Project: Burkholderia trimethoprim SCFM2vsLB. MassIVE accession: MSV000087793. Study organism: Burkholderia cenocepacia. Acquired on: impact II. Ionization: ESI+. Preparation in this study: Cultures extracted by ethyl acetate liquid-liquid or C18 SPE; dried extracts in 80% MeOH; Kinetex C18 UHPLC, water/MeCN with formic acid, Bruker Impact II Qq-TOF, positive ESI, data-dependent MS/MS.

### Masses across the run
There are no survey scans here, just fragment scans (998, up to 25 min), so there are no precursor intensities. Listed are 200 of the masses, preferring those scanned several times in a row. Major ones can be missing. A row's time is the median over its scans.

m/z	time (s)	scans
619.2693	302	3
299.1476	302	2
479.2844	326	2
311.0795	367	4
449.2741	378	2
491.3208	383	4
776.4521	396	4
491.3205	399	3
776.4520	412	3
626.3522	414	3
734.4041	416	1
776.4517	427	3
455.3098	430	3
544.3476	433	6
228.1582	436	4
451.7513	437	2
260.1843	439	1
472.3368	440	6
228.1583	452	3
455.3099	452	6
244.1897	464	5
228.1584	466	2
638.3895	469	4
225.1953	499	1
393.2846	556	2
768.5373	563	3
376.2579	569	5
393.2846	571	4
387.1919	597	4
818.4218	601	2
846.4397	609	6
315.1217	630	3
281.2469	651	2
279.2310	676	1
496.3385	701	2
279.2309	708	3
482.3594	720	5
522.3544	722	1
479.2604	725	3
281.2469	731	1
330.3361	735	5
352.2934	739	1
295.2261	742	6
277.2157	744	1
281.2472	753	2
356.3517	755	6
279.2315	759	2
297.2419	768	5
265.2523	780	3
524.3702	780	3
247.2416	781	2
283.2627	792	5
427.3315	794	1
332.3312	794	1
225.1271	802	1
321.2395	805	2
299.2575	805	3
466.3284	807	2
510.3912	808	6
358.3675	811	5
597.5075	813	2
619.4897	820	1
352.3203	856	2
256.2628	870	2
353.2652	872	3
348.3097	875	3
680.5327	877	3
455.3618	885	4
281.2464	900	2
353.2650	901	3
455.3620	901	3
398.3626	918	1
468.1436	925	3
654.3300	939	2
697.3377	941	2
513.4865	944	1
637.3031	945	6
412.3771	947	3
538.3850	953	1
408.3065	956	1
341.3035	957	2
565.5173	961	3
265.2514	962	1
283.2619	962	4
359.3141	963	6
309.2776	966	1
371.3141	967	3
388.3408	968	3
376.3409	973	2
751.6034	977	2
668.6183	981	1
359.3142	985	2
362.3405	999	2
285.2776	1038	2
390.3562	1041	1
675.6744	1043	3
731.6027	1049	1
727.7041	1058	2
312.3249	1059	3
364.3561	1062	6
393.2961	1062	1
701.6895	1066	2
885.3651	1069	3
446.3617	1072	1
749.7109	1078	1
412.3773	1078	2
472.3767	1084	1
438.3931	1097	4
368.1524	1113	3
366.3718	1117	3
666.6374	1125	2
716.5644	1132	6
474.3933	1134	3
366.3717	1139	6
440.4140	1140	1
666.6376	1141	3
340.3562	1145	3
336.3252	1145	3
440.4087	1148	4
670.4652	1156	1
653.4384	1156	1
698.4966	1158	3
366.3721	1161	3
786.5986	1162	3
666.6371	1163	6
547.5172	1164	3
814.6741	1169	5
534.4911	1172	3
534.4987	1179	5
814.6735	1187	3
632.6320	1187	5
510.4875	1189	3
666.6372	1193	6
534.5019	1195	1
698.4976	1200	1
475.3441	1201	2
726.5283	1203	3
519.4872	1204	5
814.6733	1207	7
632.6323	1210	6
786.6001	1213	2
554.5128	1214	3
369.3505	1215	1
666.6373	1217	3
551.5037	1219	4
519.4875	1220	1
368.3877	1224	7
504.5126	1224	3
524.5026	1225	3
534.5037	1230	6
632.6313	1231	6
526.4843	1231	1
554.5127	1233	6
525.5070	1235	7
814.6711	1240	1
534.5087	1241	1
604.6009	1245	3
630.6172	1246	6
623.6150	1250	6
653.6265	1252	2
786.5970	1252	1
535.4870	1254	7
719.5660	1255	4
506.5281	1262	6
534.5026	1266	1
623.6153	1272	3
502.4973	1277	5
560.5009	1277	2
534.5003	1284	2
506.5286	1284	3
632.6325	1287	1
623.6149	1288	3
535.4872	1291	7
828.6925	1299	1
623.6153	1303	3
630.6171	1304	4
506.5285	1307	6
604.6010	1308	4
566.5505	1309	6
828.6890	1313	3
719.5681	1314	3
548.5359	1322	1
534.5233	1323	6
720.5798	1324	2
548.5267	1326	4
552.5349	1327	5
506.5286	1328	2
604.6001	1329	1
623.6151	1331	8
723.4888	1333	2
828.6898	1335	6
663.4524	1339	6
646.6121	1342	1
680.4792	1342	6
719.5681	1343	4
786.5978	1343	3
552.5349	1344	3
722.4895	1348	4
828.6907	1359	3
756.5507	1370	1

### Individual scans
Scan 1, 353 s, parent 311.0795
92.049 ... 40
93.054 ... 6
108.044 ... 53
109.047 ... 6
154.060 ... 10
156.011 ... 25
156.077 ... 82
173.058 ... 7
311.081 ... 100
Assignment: Sulfadimethoxine, C12H14N4O4S, [M+H]+, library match (level 2). SMILES COc1cc(NS(=O)(=O)c2ccc(N)cc2)nc(OC)n1 Ambiguous: Sulfadoxine (COc1ncnc(NS(=O)(=O)c2ccc(N)cc2)c1OC) fits too.
Annotated peaks: 92.049 C6H6N+; 108.044 C6H6NO+; 154.060 C6H8N3O2+; 156.011 C6H6NO2S+; 156.077 C6H10N3O2+; 311.081 precursor

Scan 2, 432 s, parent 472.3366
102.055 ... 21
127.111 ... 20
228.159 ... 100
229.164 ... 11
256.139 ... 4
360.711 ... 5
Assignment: Tentatively C8-homoserine lactone, CCCCCCCC(=O)NC1CCOC1=O (C12H21NO3, [2M+NH4]+). Estimated probability 0.60. Class: Carboxylic acids and derivatives. Another ion of the same compound would help confirm this.
Annotated peaks: 102.055 C4H8NO2+; 127.111 C8H15O+; 228.159 C12H22NO3+

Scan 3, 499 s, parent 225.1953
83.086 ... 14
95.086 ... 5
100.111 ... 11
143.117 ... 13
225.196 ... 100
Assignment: Likely Dicyclohexylurea, O=C(NC1CCCCC1)NC1CCCCC1 (C13H24N2O, [M+H]+). Estimated probability 0.88.
Annotated peaks: 83.086 C6H11+ from *C1CCCCC1; 95.086 C7H11+; 100.111 C6H14N+ from *NC1CCCCC1; 143.117 C7H15N2O+ from *NC(=O)NC1CCCCC1; 225.196 precursor
Ranked candidates for C13H24N2O [M+H]+: Dicyclohexylurea, O=C(NC1CCCCC1)NC1CCCCC1 0.88; other 0.12

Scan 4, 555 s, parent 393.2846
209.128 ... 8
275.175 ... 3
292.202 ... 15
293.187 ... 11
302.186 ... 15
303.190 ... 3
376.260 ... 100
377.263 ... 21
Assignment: Tentatively CC(C)(C)C(=O)Nc1cc(NC(=O)C(C)(C)C)cc(NC(=O)C(C)(C)C)c1 (C21H33N3O3, [M+NH4]+). Estimated probability 0.67. Class: Benzene and substituted derivatives.
Annotated peaks: 209.128 C11H17N2O2+; 292.202 C16H26N3O2+; 293.187 C19H23N3+•; 302.186 C19H26O3+•; 376.260 C21H34N3O3+ (loss of NH3)
Ranked candidates for C21H33N3O3 [M+NH4]+: CC(C)(C)C(=O)Nc1cc(NC(=O)C(C)(C)C)cc(NC(=O)C(C)(C)C)c1 0.67; N-[3,5-bis(2-methylbutanoylamino)phenyl]-2-methylbutanamide, CCC(C)C(=O)Nc1cc(NC(=O)C(C)CC)cc(NC(=O)C(C)CC)c1 0.05; other 0.28

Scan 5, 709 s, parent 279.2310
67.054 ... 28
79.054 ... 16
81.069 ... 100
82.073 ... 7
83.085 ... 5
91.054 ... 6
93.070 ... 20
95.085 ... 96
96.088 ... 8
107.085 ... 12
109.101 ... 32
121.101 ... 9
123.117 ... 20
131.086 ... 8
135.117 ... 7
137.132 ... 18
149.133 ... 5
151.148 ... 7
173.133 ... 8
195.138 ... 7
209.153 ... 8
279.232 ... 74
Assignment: Lipid FA 18:3 (C18H30O2, [M+H]+), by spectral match. The chain is known only by its carbons and double bonds.
Annotated peaks: 67.054 C5H7+; 79.054 C6H7+; 81.069 C6H9+; 83.085 C6H11+; 91.054 C7H7+; 93.070 C7H9+; 95.085 C7H11+; 107.085 C8H11+; 109.101 C8H13+; 121.101 C9H13+; 123.117 C9H15+; 131.086 C10H11+; 135.117 C10H15+; 137.132 C10H17+; 149.133 C11H17+; 151.148 C11H19+; 195.138 C12H19O2+ (loss of C6H12); 209.153 C13H21O2+ (loss of C5H10); 279.232 precursor

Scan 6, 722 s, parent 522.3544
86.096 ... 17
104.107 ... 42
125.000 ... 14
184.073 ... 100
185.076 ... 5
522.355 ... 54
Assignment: [M+H]+ of LPC 18:1, C26H52NO7P (rule-based lipid annotation).
Annotated peaks: 86.096 C5H12N+; 104.107 C5H14NO+; 125.000 C2H6O4P+; 184.073 C5H15NO4P+; 522.355 precursor

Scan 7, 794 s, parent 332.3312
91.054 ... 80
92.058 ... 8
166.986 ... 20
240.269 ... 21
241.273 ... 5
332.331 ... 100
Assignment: [M]+ of C23H42N: Benzyl-dimethyl-tetradecylammonium, CCCCCCCCCCCCCC[N+](C)(C)Cc1ccccc1, or an isomer much like it. Estimated probability 0.95.
Annotated peaks: 91.054 C7H7+; 240.269 C16H34N+ (loss of C7H8); 332.331 precursor

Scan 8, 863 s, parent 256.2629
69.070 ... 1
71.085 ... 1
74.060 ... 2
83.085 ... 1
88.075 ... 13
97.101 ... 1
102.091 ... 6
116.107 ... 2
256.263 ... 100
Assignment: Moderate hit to Palmitamide, CCCCCCCCCCCCCCCC(N)=O; C16H33NO as [M+H]+. The formula is firmer than the structure. Chain isomers are possible.
Annotated peaks: 69.070 C5H9+; 71.085 C5H11+; 74.060 C3H8NO+; 83.085 C6H11+; 88.075 C4H10NO+; 97.101 C7H13+; 102.091 C5H12NO+; 116.107 C6H14NO+; 256.263 precursor

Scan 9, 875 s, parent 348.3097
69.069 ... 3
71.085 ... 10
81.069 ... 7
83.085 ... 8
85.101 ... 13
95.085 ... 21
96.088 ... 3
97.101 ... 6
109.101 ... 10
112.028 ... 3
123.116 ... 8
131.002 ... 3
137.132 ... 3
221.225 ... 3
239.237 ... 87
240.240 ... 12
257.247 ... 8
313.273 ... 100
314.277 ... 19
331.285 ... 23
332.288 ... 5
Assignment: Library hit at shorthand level: MG 16:0 | C19H38O4 | [M+NH4]+.
Annotated peaks: 71.085 C5H11+; 81.069 C6H9+; 83.085 C6H11+; 85.101 C6H13+; 95.085 C7H11+; 97.101 C7H13+; 109.101 C8H13+; 123.116 C9H15+; 137.132 C10H17+; 221.225 C16H29+; 239.237 C16H31O+; 257.247 C16H33O2+ (loss of C3H9NO2); 313.273 C19H37O3+ (loss of H2O + NH3); 331.285 C19H39O4+ (loss of NH3)

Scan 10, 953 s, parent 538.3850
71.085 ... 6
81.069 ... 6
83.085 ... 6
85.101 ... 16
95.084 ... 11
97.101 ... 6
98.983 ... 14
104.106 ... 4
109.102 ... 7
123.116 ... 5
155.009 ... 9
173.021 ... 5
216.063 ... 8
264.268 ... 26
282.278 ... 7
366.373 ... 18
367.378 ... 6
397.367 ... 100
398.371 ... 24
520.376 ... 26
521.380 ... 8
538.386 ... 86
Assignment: Fragments are those of a lysophosphatidylethanolamine. Mass fits LPE 22:0, C27H56NO7P, as [M+H]+.
Annotated peaks: 71.085 C5H11+; 81.069 C6H9+; 83.085 C6H11+; 85.101 C6H13+; 97.101 C7H13+; 98.983 H4O4P+; 109.102 C8H13+; 123.116 C9H15+; 155.009 C3H8O5P+; 173.021 C3H10O6P+; 216.063 C5H15NO6P+; 264.268 C18H34N+; 282.278 C18H36NO+; 366.373 C24H48NO+; 397.367 C25H49O3+; 520.376 C27H55NO6P+ (loss of H2O); 538.386 precursor

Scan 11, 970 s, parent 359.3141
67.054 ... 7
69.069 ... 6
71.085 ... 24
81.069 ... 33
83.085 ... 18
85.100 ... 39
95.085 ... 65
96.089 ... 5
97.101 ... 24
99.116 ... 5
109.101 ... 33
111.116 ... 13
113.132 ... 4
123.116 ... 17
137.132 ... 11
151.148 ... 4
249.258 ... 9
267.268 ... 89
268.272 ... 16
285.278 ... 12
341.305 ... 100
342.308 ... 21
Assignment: [M+H]+ of MG 18:0, C21H42O4; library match, given at the level the spectrum supports. The spectrum gives chain length, not branching or attachment site.
Annotated peaks: 67.054 C5H7+; 69.069 C5H9+; 71.085 C5H11+; 81.069 C6H9+; 83.085 C6H11+; 85.100 C6H13+; 95.085 C7H11+; 97.101 C7H13+; 99.116 C7H15+; 109.101 C8H13+; 111.116 C8H15+; 123.116 C9H15+; 137.132 C10H17+; 151.148 C11H19+; 249.258 C18H33+; 267.268 C18H35O+ (loss of C3H8O3); 285.278 C18H37O2+ (loss of C3H6O2); 341.305 C21H41O3+ (loss of H2O)

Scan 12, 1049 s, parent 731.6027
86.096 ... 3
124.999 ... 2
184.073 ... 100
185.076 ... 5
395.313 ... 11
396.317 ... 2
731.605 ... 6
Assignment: SM 36:1;O2, C41H83N2O6P, [M+H]+; sphingomyelin by its class-specific fragments.
Annotated peaks: 184.073 C5H15NO4P+; 731.605 precursor

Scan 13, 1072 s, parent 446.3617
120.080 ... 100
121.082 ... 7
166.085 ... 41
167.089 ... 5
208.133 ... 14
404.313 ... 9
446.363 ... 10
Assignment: [M+H]+ of C28H47NO3; a weak lead is 2-(nonadecanoylamino)-3-phenylpropanoic acid, CCCCCCCCCCCCCCCCCCC(=O)NC(Cc1ccccc1)C(=O)O or something close to it. The candidate was generated in silico. Estimated probability 0.76. Class: Carboxylic acids and derivatives.
Annotated peaks: 120.080 C8H10N+; 166.085 C9H12NO2+; 208.133 C12H18NO2+; 404.313 C25H42NO3+ (loss of C3H6); 446.363 precursor

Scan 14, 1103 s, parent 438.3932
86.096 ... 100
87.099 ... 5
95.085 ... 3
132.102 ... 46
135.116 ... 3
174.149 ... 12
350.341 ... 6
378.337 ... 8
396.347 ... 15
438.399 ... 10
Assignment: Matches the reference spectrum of FA 21:1 amide of leucine: C27H51NO3, ion [M+H]+.
Annotated peaks: 86.096 C5H12N+; 95.085 C7H11+; 132.102 C6H14NO2+; 174.149 C9H20NO2+; 350.341 C23H44NO+ (loss of C4H8O2); 378.337 C24H44NO2+ (loss of C3H8O); 396.347 C24H46NO3+ (loss of C3H6)

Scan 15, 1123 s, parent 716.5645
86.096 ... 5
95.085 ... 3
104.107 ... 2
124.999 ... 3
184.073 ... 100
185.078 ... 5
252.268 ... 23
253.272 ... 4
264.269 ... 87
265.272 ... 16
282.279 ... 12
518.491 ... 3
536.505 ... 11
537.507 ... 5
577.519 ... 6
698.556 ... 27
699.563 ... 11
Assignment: [M+H]+ of C40H77NO9. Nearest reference: HexCer 34:1;O3; the fit is partial. Sum composition; the individual chains are not resolved.
Annotated peaks: 252.268 C17H34N+; 264.269 C18H34N+; 282.279 C18H36NO+; 518.491 C34H64NO2+

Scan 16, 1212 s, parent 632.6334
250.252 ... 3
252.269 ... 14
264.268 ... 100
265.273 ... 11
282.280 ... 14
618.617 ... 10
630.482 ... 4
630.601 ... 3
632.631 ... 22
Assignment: Cer 18:1;O2/24:0, C42H83NO3, [M+H-H2O]+; ceramide by its class-specific fragments.
Annotated peaks: 252.269 C17H34N+; 264.268 C18H34N+; 282.280 C18H36NO+; 618.617 C41H80NO2+ (loss of CH2); 632.631 precursor

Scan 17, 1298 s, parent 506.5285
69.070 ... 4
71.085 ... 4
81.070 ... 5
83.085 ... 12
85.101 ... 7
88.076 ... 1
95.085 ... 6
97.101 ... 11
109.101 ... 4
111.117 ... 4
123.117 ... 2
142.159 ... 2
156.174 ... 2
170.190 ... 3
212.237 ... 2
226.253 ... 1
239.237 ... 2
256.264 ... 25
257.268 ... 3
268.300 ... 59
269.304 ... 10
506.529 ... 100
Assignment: [M+H]+ of C34H67NO; a weak lead is N-[(Z)-octadec-9-enyl]hexadecanamide, CCCCCCCCC=CCCCCCCCCNC(=O)CCCCCCCCCCCCCCC or something close to it. Estimated probability 0.51.
Annotated peaks: 69.070 C5H9+; 71.085 C5H11+; 81.070 C6H9+; 83.085 C6H11+; 85.101 C6H13+; 95.085 C7H11+; 97.101 C7H13+; 109.101 C8H13+; 111.117 C8H15+; 170.190 C11H24N+; 256.264 C16H34NO+; 268.300 C18H38N+; 506.529 precursor

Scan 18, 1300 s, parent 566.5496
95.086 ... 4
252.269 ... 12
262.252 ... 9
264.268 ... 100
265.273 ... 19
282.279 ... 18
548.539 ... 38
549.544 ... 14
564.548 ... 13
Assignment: Lipid: Cer 18:1;O2/18:0 (C36H71NO3, [M+H]+).
Annotated peaks: 95.086 C7H11+; 252.269 C17H34N+; 262.252 C18H32N+; 264.268 C18H34N+; 282.279 C18H36NO+; 548.539 C36H70NO2+ (loss of H2O)

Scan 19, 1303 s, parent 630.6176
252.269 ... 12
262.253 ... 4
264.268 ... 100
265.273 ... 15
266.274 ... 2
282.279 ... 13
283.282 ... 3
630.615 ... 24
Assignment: Cer 18:1;O2/24:1, C42H81NO3, [M+H-H2O]+; ceramide by its class-specific fragments.
Annotated peaks: 252.269 C17H34N+; 264.268 C18H34N+; 282.279 C18H36NO+; 630.615 precursor

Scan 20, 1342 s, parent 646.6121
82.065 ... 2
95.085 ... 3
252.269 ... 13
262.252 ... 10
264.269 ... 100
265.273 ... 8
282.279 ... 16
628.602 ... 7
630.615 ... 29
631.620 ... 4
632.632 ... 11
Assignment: ceramide; Cer 18:1;O2/24:2; C42H79NO3; [M+H]+.
Annotated peaks: 252.269 C17H34N+; 262.252 C18H32N+; 264.269 C18H34N+; 282.279 C18H36NO+; 628.602 C42H78NO2+ (loss of H2O)

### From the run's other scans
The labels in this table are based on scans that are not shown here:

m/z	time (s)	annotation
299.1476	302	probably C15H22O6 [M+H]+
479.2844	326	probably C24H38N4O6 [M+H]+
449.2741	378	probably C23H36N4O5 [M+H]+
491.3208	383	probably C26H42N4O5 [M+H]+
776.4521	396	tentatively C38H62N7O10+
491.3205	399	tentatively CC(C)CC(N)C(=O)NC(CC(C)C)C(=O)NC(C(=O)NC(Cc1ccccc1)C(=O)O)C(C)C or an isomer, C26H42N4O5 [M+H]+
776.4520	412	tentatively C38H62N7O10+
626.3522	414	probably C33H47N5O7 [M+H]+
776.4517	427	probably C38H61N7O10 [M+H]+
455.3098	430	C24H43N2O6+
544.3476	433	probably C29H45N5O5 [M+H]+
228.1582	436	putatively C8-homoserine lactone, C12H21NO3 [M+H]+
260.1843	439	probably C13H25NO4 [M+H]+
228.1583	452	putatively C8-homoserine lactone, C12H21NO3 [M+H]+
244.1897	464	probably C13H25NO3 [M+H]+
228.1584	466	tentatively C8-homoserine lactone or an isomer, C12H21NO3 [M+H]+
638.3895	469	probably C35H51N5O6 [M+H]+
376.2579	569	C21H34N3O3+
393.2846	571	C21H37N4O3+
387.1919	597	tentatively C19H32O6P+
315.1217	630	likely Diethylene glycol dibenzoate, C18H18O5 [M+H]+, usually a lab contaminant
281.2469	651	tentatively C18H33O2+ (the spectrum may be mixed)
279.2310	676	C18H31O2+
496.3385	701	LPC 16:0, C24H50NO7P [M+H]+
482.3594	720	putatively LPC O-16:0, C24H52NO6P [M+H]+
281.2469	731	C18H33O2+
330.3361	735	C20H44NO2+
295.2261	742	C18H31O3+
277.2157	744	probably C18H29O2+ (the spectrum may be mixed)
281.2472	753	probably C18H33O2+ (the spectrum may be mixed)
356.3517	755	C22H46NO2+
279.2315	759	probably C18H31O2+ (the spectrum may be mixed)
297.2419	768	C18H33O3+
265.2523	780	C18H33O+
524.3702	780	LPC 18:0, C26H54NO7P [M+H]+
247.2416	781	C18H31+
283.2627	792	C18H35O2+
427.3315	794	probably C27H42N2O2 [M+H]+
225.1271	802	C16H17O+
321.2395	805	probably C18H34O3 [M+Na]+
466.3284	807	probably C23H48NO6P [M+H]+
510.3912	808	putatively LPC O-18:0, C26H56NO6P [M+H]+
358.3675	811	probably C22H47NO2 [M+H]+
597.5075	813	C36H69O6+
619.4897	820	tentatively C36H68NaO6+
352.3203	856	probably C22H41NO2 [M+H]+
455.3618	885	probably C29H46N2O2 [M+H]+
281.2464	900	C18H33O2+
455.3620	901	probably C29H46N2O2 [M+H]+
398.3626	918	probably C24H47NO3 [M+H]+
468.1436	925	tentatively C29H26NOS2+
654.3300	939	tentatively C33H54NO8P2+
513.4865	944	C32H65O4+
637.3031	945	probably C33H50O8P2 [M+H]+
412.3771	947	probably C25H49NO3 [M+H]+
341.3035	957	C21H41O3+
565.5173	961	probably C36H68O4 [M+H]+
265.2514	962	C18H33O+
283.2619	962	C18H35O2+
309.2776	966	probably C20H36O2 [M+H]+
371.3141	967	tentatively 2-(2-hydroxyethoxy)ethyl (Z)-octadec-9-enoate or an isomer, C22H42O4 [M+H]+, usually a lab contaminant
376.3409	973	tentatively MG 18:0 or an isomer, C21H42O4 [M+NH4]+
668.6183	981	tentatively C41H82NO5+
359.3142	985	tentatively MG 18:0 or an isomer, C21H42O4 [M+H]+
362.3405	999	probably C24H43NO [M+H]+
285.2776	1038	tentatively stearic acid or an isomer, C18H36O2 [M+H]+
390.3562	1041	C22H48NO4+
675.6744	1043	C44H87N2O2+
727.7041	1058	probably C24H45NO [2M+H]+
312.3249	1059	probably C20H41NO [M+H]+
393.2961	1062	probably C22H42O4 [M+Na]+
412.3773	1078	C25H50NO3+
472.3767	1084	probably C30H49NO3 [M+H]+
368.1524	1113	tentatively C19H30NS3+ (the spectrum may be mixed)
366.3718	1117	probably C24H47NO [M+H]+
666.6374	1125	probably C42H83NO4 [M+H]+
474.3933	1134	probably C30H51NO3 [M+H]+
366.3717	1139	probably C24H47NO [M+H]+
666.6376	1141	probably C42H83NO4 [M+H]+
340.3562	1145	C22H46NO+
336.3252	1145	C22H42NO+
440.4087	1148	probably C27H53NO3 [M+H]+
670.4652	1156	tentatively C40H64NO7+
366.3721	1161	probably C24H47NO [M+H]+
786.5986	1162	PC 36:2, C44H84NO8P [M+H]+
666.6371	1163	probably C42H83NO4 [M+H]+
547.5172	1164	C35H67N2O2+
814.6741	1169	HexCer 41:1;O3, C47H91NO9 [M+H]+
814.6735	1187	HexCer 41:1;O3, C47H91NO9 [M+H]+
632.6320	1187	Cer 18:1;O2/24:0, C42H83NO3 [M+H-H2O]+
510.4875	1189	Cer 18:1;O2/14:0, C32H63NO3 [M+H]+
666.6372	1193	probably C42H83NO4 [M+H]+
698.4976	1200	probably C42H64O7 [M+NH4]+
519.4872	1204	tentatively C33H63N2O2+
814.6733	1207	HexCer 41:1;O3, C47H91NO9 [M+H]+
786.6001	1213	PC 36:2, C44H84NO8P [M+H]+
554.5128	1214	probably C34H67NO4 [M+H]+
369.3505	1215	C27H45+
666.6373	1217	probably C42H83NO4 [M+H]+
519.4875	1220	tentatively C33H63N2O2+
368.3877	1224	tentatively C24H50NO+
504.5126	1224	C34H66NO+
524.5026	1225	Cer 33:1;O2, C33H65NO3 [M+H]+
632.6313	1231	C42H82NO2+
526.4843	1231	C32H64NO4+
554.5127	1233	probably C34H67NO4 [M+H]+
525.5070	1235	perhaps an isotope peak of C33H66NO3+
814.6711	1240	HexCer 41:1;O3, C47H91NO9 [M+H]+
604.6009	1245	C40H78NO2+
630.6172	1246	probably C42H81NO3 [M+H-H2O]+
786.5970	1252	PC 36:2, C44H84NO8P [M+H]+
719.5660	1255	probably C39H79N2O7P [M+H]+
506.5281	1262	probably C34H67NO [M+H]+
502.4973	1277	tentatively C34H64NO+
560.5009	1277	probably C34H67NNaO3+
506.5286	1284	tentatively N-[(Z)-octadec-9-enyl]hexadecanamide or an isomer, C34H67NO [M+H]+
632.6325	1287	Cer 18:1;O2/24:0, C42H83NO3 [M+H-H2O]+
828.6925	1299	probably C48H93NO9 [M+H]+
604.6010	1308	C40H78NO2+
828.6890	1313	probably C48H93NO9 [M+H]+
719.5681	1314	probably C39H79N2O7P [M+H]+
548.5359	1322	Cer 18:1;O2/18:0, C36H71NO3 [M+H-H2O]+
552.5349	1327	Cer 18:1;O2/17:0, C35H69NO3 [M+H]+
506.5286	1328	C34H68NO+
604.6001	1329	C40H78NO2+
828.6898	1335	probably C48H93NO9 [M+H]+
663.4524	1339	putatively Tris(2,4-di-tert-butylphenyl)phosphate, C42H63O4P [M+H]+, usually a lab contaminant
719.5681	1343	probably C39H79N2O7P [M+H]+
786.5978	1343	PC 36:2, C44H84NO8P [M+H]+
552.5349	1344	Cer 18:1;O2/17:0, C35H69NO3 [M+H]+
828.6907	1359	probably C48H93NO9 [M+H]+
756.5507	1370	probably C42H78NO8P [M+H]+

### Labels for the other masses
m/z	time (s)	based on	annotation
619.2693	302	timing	probably [2M+Na]+ of the molecule that gives 299.1476 (C15H22O6)
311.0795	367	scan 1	putatively Sulfadimethoxine or an isomer, C12H14N4O4S [M+H]+, often an added standard
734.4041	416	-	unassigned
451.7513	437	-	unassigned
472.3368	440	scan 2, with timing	probably [2M+NH4]+ of the molecule that gives 228.1582 (putatively C8-homoserine lactone)
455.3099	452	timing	probably [2M+H]+ of the molecule that gives 228.1583 (putatively C8-homoserine lactone)
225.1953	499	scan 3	likely Dicyclohexylurea, C13H24N2O [M+H]+, usually a lab contaminant
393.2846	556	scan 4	tentatively CC(C)(C)C(=O)Nc1cc(NC(=O)C(C)(C)C)cc(NC(=O)C(C)(C)C)c1, C21H33N3O3 [M+NH4]+, usually a lab contaminant
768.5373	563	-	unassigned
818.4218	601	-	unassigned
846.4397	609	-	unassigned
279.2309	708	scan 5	putatively FA 18:3, C18H30O2 [M+H]+
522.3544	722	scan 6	LPC 18:1, C26H52NO7P [M+H]+
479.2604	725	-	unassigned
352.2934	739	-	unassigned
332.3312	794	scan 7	Benzyl-dimethyl-tetradecylammonium or an isomer, C23H42N [M]+, usually a lab contaminant
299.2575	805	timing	probably [M+H]+ of the molecule that gives 321.2395 (C18H34O3)
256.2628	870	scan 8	tentatively Palmitamide or an isomer, C16H33NO [M+H]+, usually a lab contaminant
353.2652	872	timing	probably [M+Na]+ of the molecule that gives 348.3097 (putatively MG 16:0)
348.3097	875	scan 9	putatively MG 16:0, C19H38O4 [M+NH4]+
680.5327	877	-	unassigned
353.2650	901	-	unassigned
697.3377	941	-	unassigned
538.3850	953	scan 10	LPE 22:0, C27H56NO7P [M+H]+
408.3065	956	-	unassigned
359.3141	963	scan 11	putatively MG 18:0, C21H42O4 [M+H]+
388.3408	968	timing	probably [M+NH4]+ of the molecule that gives 371.3141 (C22H42O4), usually a lab contaminant
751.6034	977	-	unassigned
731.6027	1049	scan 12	SM 36:1;O2, C41H83N2O6P [M+H]+
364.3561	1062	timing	probably [M+H]+ of the molecule that gives 727.7041 (C24H45NO)
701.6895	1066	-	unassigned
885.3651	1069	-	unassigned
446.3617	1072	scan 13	tentatively 2-(nonadecanoylamino)-3-phenylpropanoic acid or an isomer, C28H47NO3 [M+H]+
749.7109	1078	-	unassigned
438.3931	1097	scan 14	putatively FA 21:1 amide of leucine, C27H51NO3 [M+H]+
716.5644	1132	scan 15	tentatively HexCer 34:1;O3 or an isomer, C40H77NO9 [M+H]+
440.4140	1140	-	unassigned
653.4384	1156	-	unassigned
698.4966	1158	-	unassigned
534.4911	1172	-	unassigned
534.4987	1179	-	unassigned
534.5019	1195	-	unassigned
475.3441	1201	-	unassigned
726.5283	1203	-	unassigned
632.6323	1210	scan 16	Cer 18:1;O2/24:0, C42H83NO3 [M+H-H2O]+
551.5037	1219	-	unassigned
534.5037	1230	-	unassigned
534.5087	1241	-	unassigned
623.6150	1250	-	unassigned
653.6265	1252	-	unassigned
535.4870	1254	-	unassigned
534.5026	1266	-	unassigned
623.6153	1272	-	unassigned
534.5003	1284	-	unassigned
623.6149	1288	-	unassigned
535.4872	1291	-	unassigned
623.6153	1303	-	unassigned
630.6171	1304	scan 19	Cer 18:1;O2/24:1, C42H81NO3 [M+H-H2O]+
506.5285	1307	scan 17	tentatively N-[(Z)-octadec-9-enyl]hexadecanamide or an isomer, C34H67NO [M+H]+
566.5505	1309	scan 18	Cer 18:1;O2/18:0, C36H71NO3 [M+H]+
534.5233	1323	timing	probably [M+H-H2O]+ of the molecule that gives 552.5349 (Cer 18:1;O2/17:0)
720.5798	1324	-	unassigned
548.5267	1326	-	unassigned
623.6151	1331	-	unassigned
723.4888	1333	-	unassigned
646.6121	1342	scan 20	Cer 18:1;O2/24:2, C42H79NO3 [M+H]+
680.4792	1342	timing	probably [M+NH4]+ of the molecule that gives 663.4524 (putatively Tris(2,4-di-tert-butylphenyl)phosphate), usually a lab contaminant
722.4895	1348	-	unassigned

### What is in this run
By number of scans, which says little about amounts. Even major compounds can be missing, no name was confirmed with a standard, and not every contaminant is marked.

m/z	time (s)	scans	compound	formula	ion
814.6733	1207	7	HexCer 41:1;O3	C47H91NO9	[M+H]+
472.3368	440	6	putatively C8-homoserine lactone	C12H21NO3	probably [2M+NH4]+
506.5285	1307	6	tentatively N-[(Z)-octadec-9-enyl]hexadecanamide or an isomer	C34H67NO	[M+H]+
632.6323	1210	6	Cer 18:1;O2/24:0	C42H83NO3	[M+H-H2O]+
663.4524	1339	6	putatively Tris(2,4-di-tert-butylphenyl)phosphate, usually a lab contaminant	C42H63O4P	[M+H]+
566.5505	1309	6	Cer 18:1;O2/18:0	C36H71NO3	[M+H]+
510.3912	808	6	putatively LPC O-18:0	C26H56NO6P	[M+H]+
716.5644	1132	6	tentatively HexCer 34:1;O3 or an isomer	C40H77NO9	[M+H]+
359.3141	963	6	putatively MG 18:0	C21H42O4	[M+H]+
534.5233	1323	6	Cer 18:1;O2/17:0	C35H69NO3	probably [M+H-H2O]+
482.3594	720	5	putatively LPC O-16:0	C24H52NO6P	[M+H]+
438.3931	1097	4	putatively FA 21:1 amide of leucine	C27H51NO3	[M+H]+
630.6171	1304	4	Cer 18:1;O2/24:1	C42H81NO3	[M+H-H2O]+
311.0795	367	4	putatively Sulfadimethoxine or an isomer, often an added standard	C12H14N4O4S	[M+H]+
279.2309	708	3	putatively FA 18:3	C18H30O2	[M+H]+
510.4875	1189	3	Cer 18:1;O2/14:0	C32H63NO3	[M+H]+
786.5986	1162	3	PC 36:2	C44H84NO8P	[M+H]+
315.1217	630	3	likely Diethylene glycol dibenzoate, usually a lab contaminant	C18H18O5	[M+H]+
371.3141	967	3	tentatively 2-(2-hydroxyethoxy)ethyl (Z)-octadec-9-enoate or an isomer, usually a lab contaminant	C22H42O4	[M+H]+
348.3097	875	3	putatively MG 16:0	C19H38O4	[M+NH4]+
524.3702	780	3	LPC 18:0	C26H54NO7P	[M+H]+
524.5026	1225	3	Cer 33:1;O2	C33H65NO3	[M+H]+
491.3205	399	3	tentatively CC(C)CC(N)C(=O)NC(CC(C)C)C(=O)NC(C(=O)NC(Cc1ccccc1)C(=O)O)C(C)C or an isomer	C26H42N4O5	[M+H]+
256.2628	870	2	tentatively Palmitamide or an isomer, usually a lab contaminant	C16H33NO	[M+H]+
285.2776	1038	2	tentatively stearic acid or an isomer	C18H36O2	[M+H]+
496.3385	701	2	LPC 16:0	C24H50NO7P	[M+H]+
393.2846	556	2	tentatively CC(C)(C)C(=O)Nc1cc(NC(=O)C(C)(C)C)cc(NC(=O)C(C)(C)C)c1, usually a lab contaminant	C21H33N3O3	[M+NH4]+
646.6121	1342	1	Cer 18:1;O2/24:2	C42H79NO3	[M+H]+
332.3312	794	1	Benzyl-dimethyl-tetradecylammonium or an isomer, usually a lab contaminant	C23H42N	[M]+
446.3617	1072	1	tentatively 2-(nonadecanoylamino)-3-phenylpropanoic acid or an isomer	C28H47NO3	[M+H]+
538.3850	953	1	LPE 22:0	C27H56NO7P	[M+H]+
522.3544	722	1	LPC 18:1	C26H52NO7P	[M+H]+
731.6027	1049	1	SM 36:1;O2	C41H83N2O6P	[M+H]+
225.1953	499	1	likely Dicyclohexylurea, usually a lab contaminant	C13H24N2O	[M+H]+